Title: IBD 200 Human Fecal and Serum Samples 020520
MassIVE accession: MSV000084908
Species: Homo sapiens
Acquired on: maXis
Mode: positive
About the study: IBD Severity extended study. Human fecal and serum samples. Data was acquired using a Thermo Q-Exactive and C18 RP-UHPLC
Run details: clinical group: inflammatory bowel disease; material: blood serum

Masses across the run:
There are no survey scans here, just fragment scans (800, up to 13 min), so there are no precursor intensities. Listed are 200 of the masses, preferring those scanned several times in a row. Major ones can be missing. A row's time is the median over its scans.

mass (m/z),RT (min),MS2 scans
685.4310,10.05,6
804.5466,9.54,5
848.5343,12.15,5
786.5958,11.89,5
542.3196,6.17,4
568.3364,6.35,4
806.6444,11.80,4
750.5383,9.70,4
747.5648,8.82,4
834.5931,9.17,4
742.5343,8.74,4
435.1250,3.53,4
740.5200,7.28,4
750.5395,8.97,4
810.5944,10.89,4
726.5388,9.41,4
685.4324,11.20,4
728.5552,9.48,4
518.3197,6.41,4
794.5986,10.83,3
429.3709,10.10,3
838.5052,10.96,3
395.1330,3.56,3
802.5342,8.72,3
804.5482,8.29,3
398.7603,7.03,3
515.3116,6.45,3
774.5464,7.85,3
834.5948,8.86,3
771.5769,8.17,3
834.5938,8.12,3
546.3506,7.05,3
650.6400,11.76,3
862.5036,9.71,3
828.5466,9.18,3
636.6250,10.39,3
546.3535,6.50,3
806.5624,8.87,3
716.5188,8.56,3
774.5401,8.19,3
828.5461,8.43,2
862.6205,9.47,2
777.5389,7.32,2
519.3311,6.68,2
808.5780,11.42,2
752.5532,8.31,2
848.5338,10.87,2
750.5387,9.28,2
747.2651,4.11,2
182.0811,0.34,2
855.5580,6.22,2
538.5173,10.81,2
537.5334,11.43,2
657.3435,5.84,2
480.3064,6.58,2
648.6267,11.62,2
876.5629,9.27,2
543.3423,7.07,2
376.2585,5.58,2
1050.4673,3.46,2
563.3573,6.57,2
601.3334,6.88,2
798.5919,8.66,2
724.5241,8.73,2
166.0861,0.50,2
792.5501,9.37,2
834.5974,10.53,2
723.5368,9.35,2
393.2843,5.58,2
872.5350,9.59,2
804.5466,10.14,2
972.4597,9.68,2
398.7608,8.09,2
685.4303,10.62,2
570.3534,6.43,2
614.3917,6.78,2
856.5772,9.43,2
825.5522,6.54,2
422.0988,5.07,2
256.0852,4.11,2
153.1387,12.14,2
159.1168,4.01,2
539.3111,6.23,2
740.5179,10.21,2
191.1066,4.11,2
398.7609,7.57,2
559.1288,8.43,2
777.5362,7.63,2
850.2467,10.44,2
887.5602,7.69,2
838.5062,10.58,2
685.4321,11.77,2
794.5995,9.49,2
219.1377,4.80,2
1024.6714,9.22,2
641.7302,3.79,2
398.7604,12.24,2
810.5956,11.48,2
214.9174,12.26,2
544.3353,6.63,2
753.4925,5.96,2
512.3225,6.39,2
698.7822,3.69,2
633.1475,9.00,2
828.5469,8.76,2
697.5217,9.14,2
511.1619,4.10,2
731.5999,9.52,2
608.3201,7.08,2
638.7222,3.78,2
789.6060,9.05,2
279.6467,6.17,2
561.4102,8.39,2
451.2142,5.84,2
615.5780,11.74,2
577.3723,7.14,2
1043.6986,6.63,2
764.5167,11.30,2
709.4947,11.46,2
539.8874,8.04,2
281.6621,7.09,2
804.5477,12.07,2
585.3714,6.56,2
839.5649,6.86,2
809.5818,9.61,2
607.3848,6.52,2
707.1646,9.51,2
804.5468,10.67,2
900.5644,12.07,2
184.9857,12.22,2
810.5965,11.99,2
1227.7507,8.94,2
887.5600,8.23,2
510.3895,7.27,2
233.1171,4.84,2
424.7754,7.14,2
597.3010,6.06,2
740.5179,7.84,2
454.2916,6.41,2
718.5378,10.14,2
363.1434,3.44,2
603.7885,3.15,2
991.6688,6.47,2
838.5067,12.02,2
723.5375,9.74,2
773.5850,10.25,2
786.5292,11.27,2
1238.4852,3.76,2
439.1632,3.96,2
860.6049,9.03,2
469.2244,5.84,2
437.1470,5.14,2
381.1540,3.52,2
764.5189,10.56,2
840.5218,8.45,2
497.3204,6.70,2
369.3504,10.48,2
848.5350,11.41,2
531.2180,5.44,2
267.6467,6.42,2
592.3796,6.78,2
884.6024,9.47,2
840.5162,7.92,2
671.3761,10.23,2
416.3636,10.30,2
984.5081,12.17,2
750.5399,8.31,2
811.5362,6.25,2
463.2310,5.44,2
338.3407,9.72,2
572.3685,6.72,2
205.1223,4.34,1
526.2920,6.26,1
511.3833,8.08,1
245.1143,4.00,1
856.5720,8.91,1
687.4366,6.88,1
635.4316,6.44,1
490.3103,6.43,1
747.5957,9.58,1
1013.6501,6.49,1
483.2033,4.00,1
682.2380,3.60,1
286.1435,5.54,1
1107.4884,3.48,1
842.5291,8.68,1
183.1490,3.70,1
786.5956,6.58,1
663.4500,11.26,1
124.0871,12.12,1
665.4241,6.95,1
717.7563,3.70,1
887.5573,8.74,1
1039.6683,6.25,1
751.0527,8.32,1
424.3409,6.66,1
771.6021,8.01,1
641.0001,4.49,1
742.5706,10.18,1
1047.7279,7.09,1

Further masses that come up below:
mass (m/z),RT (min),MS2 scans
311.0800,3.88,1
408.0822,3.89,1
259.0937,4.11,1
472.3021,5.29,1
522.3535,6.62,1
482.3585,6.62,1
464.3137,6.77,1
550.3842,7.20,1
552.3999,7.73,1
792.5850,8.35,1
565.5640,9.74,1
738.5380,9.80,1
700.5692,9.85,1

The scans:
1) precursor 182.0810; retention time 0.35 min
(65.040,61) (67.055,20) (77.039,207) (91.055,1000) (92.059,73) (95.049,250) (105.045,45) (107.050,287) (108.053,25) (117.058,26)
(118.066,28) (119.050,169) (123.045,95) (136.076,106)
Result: Neutral formula C9H11NO3 ([M+H]+); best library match Tyrosine, SMILES NC(Cc1ccc(O)cc1)C(=O)O.
Assigned peaks:
65.040 C5H5+
77.039 C6H5+ phenyl
91.055 C7H7+ benzyl/tropylium
95.049 C6H7O+ (piece *c1ccc(O)cc1)
107.050 C7H7O+ hydroxybenzyl
118.066 C8H8N+
119.050 C8H7O+
123.045 C7H7O2+
136.076 C8H10NO+ tyrosine immonium

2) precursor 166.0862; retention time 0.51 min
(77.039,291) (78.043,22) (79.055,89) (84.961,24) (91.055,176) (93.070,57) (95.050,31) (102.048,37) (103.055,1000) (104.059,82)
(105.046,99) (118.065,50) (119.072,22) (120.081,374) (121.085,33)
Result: Putatively Phenylalanine (C9H11NO2, [M+H]+): NC(Cc1ccccc1)C(=O)O.
Assigned peaks:
77.039 C6H5+ phenyl
79.055 C6H7+ (piece *c1ccccc1)
91.055 C7H7+ benzyl/tropylium
93.070 C7H9+ (piece *Cc1ccccc1)
103.055 C8H7+
118.065 C8H8N+
120.081 C8H10N+ phenylalanine immonium

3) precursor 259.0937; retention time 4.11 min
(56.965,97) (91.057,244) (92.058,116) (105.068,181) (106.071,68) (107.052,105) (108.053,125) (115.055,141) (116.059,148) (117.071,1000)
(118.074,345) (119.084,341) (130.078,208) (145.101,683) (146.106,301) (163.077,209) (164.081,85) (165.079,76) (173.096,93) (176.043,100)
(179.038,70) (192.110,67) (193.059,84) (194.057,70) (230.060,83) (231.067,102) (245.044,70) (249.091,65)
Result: [M+Na]+ of C13H16O4; best candidate, uncertain: Ibuprofen carboxy acid, CC(Cc1ccc(C(C)C(=O)O)cc1)C(=O)O. (p = 0.52).
Possible structures for C13H16O4 [M+Na]+ (probability):
Ibuprofen carboxy acid, CC(Cc1ccc(C(C)C(=O)O)cc1)C(=O)O 0.52
not listed 0.48
Assigned peaks:
115.055 C9H7+
117.071 C9H9+
130.078 C10H10+•
145.101 C11H13+
163.077 C10H11O2+
173.096 C12H13O+

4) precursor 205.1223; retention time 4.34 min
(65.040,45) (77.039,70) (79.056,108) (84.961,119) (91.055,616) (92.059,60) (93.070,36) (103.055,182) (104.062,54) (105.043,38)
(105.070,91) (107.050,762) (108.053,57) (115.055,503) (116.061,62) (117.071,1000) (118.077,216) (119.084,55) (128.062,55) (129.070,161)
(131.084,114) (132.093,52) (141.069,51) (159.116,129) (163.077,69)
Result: Likely 2-Hydroxyibuprofen, CC(C(=O)O)c1ccc(CC(C)(C)O)cc1 (C13H18O3, [M+H-H2O]+). (p = 0.88).
Possible structures for C13H18O3 [M+H-H2O]+ (probability):
2-Hydroxyibuprofen, CC(C(=O)O)c1ccc(CC(C)(C)O)cc1 0.88
not listed 0.12
Assigned peaks:
65.040 C5H5+
77.039 C6H5+ phenyl
91.055 C7H7+ benzyl/tropylium
103.055 C8H7+
105.070 C8H9+
107.050 C7H7O+
115.055 C9H7+
117.071 C9H9+
129.070 C10H9+
163.077 C10H11O2+

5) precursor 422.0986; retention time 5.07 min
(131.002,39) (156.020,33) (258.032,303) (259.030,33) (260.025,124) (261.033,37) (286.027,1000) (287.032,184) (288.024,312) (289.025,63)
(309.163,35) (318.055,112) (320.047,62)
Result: Likely O-Des[2-aminoethyl]-O-carboxymethyl dehydroamlodipine, CCOC(=O)c1c(COCC(=O)O)nc(C)c(C(=O)OC)c1-c1ccccc1Cl (C20H20ClNO7, [M+H]+). (p = 0.88). Likely class: Benzene and substituted derivatives.
Possible structures for C20H20ClNO7 [M+H]+ (probability):
O-Des[2-aminoethyl]-O-carboxymethyl dehydroamlodipine, CCOC(=O)c1c(COCC(=O)O)nc(C)c(C(=O)OC)c1-c1ccccc1Cl 0.88
not listed 0.12
Assigned peaks:
258.032 C14H9ClNO2+
260.025 C14H9ClO3+•
286.027 C15H9ClNO3+
318.055 C16H13ClNO4+

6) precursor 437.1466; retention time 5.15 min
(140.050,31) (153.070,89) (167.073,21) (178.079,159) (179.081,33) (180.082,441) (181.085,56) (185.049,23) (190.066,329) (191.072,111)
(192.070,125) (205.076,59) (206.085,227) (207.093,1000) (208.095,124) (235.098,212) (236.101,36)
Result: C22H21ClN6O2, seen as [M+H]+. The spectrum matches Losartan carboxylic acid, CCCCc1nc(Cl)c(C(=O)O)n1Cc1ccc(-c2ccccc2-c2nn[nH]n2)cc1 (MSI level 2).
Assigned peaks:
140.050 C10H6N+
153.070 C12H9+
178.079 C14H10+•
180.082 C13H10N+
185.049 C8H10ClN2O+
190.066 C14H8N+
192.070 C13H8N2+•
205.076 C14H9N2+
206.085 C14H10N2+•
207.093 C14H11N2+
235.098 C14H11N4+ (piece *Cc1ccc(-c2ccccc2-c2nn[nH]n2)cc1)

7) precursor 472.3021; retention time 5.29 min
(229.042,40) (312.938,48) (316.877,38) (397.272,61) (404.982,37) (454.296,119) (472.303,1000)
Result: Tentatively glycodeoxycholic acid, CC(CCC(=O)NCC(=O)O)C1CCC2C3CCC4CC(O)CCC4(C)C3CC(O)C12C or a related isomer (C26H43NO5, [M+Na]+). (p = 0.68).
Possible structures for C26H43NO5 [M+Na]+ (probability):
glycodeoxycholic acid, CC(CCC(=O)NCC(=O)O)C1CCC2C3CCC4CC(O)CCC4(C)C3CC(O)C12C 0.48
Glycoursodeoxycholic acid, CC(CCC(=O)NCC(=O)O)C1CCC2C3C(O)CC4CC(O)CCC4(C)C3CCC12C 0.08
not listed 0.44
Assigned peaks:
397.272 C24H38NaO3+
454.296 C26H41NNaO4+
472.303 precursor

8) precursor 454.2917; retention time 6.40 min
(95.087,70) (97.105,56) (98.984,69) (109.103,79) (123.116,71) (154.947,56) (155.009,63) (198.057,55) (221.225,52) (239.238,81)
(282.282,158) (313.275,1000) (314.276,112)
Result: [M+H]+ of LPE 16:0, C21H44NO7P (rule-based lipid annotation).
Assigned peaks:
95.087 C7H11+
98.984 H4O4P+
109.103 C8H13+
239.238 C16H31O+
313.275 C19H37O3+

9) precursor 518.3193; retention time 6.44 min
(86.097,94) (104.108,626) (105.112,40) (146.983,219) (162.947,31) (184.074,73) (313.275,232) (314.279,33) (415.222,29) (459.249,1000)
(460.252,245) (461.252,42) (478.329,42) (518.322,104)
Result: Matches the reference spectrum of LPC 16:0: C24H50NO7P, ion [M+Na]+.
Assigned peaks:
86.097 C5H12N+
104.108 C5H14NO+
146.983 C2H5NaO4P+
313.275 C19H37O3+
459.249 C21H41NaO7P+
518.322 precursor

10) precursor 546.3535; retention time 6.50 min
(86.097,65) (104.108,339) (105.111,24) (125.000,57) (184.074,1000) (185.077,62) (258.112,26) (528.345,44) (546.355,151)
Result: [M+H]+ of LPC 20:3, C28H52NO7P (rule-based lipid annotation).
Assigned peaks:
86.097 C5H12N+
104.108 C5H14NO+
125.000 C2H6O4P+
546.355 precursor

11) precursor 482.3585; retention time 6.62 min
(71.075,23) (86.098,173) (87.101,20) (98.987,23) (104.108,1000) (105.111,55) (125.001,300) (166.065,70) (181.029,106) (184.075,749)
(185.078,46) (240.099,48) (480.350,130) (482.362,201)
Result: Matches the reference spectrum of LPC O-16:0: C24H52NO6P, ion [M+H]+. Branching and the place of the chain on the backbone are not determined.
Assigned peaks:
86.098 C5H12N+
104.108 C5H14NO+
125.001 C2H6O4P+
482.362 precursor

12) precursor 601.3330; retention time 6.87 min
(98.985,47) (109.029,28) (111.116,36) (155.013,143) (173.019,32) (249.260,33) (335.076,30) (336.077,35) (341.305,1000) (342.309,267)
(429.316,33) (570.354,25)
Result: Probably LPI 18:0, C27H53O12P, as [M+H]+. (p = 0.77).
Assigned peaks:
98.985 H4O4P+
341.305 C21H41O3+

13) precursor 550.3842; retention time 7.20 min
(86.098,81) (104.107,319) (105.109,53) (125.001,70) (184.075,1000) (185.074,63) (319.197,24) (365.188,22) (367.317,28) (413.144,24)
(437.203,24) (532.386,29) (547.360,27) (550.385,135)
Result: Fragments are those of a lysophosphatidylcholine. Mass fits LPC 20:1, C28H56NO7P, as [M+H]+. The chain is known only by its carbons and double bonds.
Assigned peaks:
104.107 C5H14NO+
125.001 C2H6O4P+
550.385 precursor

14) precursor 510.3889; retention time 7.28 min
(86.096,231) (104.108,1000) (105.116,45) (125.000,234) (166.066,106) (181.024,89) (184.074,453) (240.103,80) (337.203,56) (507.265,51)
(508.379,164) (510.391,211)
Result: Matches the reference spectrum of LPC O-18:0: C26H56NO6P, ion [M+H]+.
Assigned peaks:
86.096 C5H12N+
104.108 C5H14NO+
125.000 C2H6O4P+
510.391 precursor

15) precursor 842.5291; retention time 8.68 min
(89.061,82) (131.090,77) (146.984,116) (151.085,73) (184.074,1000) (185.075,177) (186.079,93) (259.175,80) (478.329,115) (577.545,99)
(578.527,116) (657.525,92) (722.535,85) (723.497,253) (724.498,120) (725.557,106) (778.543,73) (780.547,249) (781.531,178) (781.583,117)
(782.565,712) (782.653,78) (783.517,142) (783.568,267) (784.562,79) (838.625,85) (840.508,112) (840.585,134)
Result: A weak lead: PC 40:9;O2, C48H78NO10P, [M+H-H2O]+.

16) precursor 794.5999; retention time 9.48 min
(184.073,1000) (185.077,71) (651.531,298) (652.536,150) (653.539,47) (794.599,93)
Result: [M+H]+ of PC O-38:5, C46H84NO7P (rule-based lipid annotation).

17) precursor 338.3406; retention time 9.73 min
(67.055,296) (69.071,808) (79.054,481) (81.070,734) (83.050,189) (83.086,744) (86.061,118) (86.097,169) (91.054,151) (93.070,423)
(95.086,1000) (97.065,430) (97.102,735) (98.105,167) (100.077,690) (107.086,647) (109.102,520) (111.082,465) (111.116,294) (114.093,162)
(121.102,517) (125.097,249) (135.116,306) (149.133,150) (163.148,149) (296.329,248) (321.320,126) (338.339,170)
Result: [M+H]+ of C22H43NO. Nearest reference: FA 22:1 amide; the fit is partial.
Assigned peaks:
67.055 C5H7+
69.071 C5H9+
81.070 C6H9+
83.086 C6H11+
86.061 C4H8NO+
93.070 C7H9+
95.086 C7H11+
97.065 C6H9O+
97.102 C7H13+
100.077 C5H10NO+
107.086 C8H11+
109.102 C8H13+
111.082 C7H11O+
121.102 C9H13+
125.097 C8H13O+
149.133 C11H17+
163.148 C12H19+

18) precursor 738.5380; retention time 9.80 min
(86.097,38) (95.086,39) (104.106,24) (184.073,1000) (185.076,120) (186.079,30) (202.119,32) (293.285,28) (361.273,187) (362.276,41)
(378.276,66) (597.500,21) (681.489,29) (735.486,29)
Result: Level 3: PC O-34:5 | C42H76NO7P | [M+H]+.

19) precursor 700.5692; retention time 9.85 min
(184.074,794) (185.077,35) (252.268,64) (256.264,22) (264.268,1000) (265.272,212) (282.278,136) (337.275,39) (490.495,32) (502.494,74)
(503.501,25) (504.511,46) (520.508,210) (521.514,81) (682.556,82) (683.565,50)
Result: HexCer 18:1;O2/16:0, C40H77NO8, [M+H]+; hexosylceramide by its class-specific fragments.

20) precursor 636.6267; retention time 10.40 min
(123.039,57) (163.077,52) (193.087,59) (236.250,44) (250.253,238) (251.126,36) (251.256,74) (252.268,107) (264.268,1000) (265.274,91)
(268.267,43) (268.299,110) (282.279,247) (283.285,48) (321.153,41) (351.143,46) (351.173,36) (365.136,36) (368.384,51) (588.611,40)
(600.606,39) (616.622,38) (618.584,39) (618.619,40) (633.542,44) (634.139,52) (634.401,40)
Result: Fragments are those of a ceramide. Mass fits Cer 18:1;O2/23:0, C41H81NO3, as [M+H]+. Double-bond positions are not determined.
Assigned peaks:
588.611 C40H78NO+
618.619 C41H80NO2+

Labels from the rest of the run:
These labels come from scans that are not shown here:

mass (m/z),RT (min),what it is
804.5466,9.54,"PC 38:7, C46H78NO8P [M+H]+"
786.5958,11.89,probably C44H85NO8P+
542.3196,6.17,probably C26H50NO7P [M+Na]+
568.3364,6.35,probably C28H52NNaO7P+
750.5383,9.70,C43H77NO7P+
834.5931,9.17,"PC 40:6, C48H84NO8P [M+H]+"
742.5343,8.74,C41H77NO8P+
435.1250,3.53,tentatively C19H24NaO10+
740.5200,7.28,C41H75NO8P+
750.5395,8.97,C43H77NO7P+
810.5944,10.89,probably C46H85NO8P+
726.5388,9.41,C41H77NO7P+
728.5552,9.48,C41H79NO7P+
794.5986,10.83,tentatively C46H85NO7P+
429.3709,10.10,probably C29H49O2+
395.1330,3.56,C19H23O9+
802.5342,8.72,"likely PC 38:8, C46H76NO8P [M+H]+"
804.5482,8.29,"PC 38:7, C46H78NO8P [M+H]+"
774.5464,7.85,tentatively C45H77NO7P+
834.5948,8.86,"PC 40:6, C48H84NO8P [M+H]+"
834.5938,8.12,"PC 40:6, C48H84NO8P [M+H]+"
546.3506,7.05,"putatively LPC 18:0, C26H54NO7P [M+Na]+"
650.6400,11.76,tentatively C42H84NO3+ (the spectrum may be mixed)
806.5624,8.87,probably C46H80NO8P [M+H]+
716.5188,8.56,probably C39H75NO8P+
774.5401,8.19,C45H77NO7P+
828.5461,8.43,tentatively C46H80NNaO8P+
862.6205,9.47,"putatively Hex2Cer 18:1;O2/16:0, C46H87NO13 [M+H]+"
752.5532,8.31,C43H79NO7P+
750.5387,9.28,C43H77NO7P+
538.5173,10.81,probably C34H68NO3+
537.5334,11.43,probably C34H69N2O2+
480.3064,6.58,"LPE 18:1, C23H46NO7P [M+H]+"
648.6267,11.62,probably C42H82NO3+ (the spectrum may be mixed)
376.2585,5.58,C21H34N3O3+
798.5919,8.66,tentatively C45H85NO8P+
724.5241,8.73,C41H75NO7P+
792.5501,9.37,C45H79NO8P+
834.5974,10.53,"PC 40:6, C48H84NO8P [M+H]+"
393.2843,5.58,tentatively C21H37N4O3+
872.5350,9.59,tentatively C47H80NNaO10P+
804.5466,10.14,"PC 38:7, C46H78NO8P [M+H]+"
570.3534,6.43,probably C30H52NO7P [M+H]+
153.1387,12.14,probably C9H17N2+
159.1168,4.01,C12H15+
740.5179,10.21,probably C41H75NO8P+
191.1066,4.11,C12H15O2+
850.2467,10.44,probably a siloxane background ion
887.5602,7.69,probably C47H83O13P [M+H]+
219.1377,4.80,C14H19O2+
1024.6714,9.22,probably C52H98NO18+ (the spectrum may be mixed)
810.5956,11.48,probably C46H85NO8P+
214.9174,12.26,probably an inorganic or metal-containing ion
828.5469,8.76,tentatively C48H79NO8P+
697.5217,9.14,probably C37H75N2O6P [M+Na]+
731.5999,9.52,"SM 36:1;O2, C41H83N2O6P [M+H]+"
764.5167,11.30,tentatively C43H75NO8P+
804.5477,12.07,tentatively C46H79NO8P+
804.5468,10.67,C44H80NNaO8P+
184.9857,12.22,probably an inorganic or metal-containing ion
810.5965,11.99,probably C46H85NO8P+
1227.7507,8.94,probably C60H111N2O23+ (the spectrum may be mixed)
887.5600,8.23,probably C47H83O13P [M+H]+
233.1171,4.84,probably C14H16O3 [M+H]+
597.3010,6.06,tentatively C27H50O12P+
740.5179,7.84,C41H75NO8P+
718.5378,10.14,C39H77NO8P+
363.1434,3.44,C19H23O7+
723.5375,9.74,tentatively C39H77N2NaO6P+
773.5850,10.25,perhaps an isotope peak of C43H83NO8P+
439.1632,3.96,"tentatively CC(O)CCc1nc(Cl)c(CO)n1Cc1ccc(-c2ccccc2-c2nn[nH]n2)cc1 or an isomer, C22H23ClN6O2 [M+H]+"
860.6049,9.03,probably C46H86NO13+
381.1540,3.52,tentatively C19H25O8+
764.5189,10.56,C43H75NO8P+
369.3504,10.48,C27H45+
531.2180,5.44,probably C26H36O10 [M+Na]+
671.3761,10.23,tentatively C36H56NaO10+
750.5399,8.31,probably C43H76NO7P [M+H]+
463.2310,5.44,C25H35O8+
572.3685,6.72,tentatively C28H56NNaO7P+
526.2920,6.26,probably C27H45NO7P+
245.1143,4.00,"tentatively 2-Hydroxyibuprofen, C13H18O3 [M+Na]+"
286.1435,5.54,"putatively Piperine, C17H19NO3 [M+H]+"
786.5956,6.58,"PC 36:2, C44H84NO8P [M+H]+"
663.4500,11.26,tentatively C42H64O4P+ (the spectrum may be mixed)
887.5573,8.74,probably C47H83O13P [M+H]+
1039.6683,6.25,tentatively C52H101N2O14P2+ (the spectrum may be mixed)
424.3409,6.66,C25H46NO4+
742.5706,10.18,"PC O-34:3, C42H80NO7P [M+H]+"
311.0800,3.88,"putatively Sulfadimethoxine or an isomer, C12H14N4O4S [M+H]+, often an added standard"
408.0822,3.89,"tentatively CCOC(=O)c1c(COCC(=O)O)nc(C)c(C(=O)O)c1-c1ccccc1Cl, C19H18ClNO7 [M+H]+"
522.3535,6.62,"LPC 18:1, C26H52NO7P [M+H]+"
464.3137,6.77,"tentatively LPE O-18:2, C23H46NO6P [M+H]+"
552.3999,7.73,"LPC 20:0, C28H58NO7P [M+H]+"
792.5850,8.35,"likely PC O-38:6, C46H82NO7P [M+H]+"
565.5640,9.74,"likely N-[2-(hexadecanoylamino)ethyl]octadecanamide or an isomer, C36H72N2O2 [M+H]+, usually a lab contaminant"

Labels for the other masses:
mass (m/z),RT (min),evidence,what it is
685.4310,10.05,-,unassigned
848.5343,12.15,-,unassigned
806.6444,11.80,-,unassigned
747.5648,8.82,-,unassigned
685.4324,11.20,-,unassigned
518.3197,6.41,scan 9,"putatively LPC 16:0, C24H50NO7P [M+Na]+"
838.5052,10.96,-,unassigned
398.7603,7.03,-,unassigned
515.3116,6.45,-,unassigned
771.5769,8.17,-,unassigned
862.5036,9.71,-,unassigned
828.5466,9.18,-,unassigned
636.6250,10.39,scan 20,"Cer 18:1;O2/23:0, C41H81NO3 [M+H]+"
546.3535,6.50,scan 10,"LPC 20:3, C28H52NO7P [M+H]+"
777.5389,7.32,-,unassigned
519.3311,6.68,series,"likely an ethoxylated polymer, one of a series 44.026 Da apart in neutral mass"
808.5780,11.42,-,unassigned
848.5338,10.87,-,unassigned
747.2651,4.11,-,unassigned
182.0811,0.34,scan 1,"putatively Tyrosine, C9H11NO3 [M+H]+"
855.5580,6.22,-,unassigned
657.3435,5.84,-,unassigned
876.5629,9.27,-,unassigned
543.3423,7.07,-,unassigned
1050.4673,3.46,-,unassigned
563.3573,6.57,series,"likely an ethoxylated polymer, one of a series 44.026 Da apart in neutral mass"
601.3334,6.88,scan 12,"likely LPI 18:0, C27H53O12P [M+H]+"
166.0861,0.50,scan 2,"putatively Phenylalanine, C9H11NO2 [M+H]+"
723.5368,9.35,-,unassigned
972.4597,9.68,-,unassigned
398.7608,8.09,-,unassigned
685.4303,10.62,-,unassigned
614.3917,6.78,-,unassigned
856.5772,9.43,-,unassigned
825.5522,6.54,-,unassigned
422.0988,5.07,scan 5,"likely O-Des[2-aminoethyl]-O-carboxymethyl dehydroamlodipine, C20H20ClNO7 [M+H]+"
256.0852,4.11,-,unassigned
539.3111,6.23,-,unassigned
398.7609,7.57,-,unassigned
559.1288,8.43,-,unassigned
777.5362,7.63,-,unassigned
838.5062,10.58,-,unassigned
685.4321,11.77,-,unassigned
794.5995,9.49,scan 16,"PC O-38:5, C46H84NO7P [M+H]+"
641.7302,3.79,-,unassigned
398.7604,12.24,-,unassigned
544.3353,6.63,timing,probably [M+Na]+ of the molecule that gives 522.3535 (LPC 18:1)
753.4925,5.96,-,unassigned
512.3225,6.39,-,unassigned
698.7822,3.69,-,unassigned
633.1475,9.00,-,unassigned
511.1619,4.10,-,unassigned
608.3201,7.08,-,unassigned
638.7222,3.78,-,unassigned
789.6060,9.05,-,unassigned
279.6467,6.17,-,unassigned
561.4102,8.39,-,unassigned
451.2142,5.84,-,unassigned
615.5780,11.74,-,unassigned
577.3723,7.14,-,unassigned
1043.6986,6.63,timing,probably [2M+H]+ of the molecule that gives 522.3535 (LPC 18:1)
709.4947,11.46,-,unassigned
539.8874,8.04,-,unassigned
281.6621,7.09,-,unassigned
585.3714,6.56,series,"likely an ethoxylated polymer, one of a series 44.026 Da apart in neutral mass"
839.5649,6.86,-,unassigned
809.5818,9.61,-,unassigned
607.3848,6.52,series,"likely an ethoxylated polymer, one of a series 44.026 Da apart in neutral mass"
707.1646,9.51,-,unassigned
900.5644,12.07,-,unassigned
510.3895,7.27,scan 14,"putatively LPC O-18:0, C26H56NO6P [M+H]+"
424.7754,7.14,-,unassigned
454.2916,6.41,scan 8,"LPE 16:0, C21H44NO7P [M+H]+"
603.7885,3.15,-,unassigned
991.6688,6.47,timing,probably [2M+H]+ of the molecule that gives 518.3197 (putatively LPC 16:0)
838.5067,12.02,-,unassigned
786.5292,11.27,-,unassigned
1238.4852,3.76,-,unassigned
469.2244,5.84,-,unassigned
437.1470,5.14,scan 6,"putatively Losartan carboxylic acid, C22H21ClN6O2 [M+H]+"
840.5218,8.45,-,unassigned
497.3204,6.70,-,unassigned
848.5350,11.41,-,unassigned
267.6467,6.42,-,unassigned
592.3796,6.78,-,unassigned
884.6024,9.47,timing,probably [M+Na]+ of the molecule that gives 862.6205 (putatively Hex2Cer 18:1;O2/16:0)
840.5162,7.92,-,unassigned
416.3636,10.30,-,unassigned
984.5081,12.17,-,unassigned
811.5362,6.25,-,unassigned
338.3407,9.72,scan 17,"tentatively FA 22:1 amide or an isomer, C22H43NO [M+H]+, usually a lab contaminant"
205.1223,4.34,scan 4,"likely 2-Hydroxyibuprofen, C13H18O3 [M+H-H2O]+"
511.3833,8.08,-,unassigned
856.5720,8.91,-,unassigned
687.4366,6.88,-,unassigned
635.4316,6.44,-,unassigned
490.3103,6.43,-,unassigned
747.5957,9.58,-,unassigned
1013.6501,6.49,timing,probably [2M+Na]+ of the molecule that gives 518.3197 (putatively LPC 16:0)
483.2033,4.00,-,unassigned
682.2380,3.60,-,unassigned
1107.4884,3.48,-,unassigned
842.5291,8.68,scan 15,"tentatively PC 40:9;O2, C48H78NO10P [M+H-H2O]+"
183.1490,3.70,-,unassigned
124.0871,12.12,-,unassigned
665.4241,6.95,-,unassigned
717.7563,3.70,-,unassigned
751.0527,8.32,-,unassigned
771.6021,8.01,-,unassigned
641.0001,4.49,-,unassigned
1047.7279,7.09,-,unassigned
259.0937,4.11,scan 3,"tentatively Ibuprofen carboxy acid, C13H16O4 [M+Na]+"
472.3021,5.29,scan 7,"tentatively glycodeoxycholic acid or an isomer, C26H43NO5 [M+Na]+"
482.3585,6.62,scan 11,"putatively LPC O-16:0, C24H52NO6P [M+H]+"
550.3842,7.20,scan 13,"LPC 20:1, C28H56NO7P [M+H]+"
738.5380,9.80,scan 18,"PC O-34:5, C42H76NO7P [M+H]+"
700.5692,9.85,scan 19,"HexCer 18:1;O2/16:0, C40H77NO8 [M+H]+"

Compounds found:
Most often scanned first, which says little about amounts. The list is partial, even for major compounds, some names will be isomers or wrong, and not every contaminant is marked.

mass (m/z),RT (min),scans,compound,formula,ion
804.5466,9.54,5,PC 38:7,C46H78NO8P,[M+H]+
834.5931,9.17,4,PC 40:6,C48H84NO8P,[M+H]+
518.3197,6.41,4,putatively LPC 16:0,C24H50NO7P,[M+Na]+
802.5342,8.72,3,likely PC 38:8,C46H76NO8P,[M+H]+
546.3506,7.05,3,putatively LPC 18:0,C26H54NO7P,[M+Na]+
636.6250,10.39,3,Cer 18:1;O2/23:0,C41H81NO3,[M+H]+
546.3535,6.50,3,LPC 20:3,C28H52NO7P,[M+H]+
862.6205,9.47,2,putatively Hex2Cer 18:1;O2/16:0,C46H87NO13,[M+H]+
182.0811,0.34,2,putatively Tyrosine,C9H11NO3,[M+H]+
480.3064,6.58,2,LPE 18:1,C23H46NO7P,[M+H]+
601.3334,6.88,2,likely LPI 18:0,C27H53O12P,[M+H]+
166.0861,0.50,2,putatively Phenylalanine,C9H11NO2,[M+H]+
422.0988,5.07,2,likely O-Des[2-aminoethyl]-O-carboxymethyl dehydroamlodipine,C20H20ClNO7,[M+H]+
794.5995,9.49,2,PC O-38:5,C46H84NO7P,[M+H]+
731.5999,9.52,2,SM 36:1;O2,C41H83N2O6P,[M+H]+
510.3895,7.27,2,putatively LPC O-18:0,C26H56NO6P,[M+H]+
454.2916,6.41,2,LPE 16:0,C21H44NO7P,[M+H]+
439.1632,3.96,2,tentatively CC(O)CCc1nc(Cl)c(CO)n1Cc1ccc(-c2ccccc2-c2nn[nH]n2)cc1 or an isomer,C22H23ClN6O2,[M+H]+
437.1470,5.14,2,putatively Losartan carboxylic acid,C22H21ClN6O2,[M+H]+
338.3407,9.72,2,"tentatively FA 22:1 amide or an isomer, usually a lab contaminant",C22H43NO,[M+H]+
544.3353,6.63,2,LPC 18:1,C26H52NO7P,probably [M+Na]+
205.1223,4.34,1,likely 2-Hydroxyibuprofen,C13H18O3,[M+H-H2O]+
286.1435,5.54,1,putatively Piperine,C17H19NO3,[M+H]+
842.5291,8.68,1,tentatively PC 40:9;O2,C48H78NO10P,[M+H-H2O]+
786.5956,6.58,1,PC 36:2,C44H84NO8P,[M+H]+
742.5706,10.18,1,PC O-34:3,C42H80NO7P,[M+H]+
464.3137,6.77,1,tentatively LPE O-18:2,C23H46NO6P,[M+H]+
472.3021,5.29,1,tentatively glycodeoxycholic acid or an isomer,C26H43NO5,[M+Na]+
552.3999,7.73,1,LPC 20:0,C28H58NO7P,[M+H]+
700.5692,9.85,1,HexCer 18:1;O2/16:0,C40H77NO8,[M+H]+
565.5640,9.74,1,"likely N-[2-(hexadecanoylamino)ethyl]octadecanamide or an isomer, usually a lab contaminant",C36H72N2O2,[M+H]+
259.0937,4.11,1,tentatively Ibuprofen carboxy acid,C13H16O4,[M+Na]+
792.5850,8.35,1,likely PC O-38:6,C46H82NO7P,[M+H]+
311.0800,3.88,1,"putatively Sulfadimethoxine or an isomer, often an added standard",C12H14N4O4S,[M+H]+
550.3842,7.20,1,LPC 20:1,C28H56NO7P,[M+H]+
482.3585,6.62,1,putatively LPC O-16:0,C24H52NO6P,[M+H]+
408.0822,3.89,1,tentatively CCOC(=O)c1c(COCC(=O)O)nc(C)c(C(=O)O)c1-c1ccccc1Cl,C19H18ClNO7,[M+H]+
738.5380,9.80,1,PC O-34:5,C42H76NO7P,[M+H]+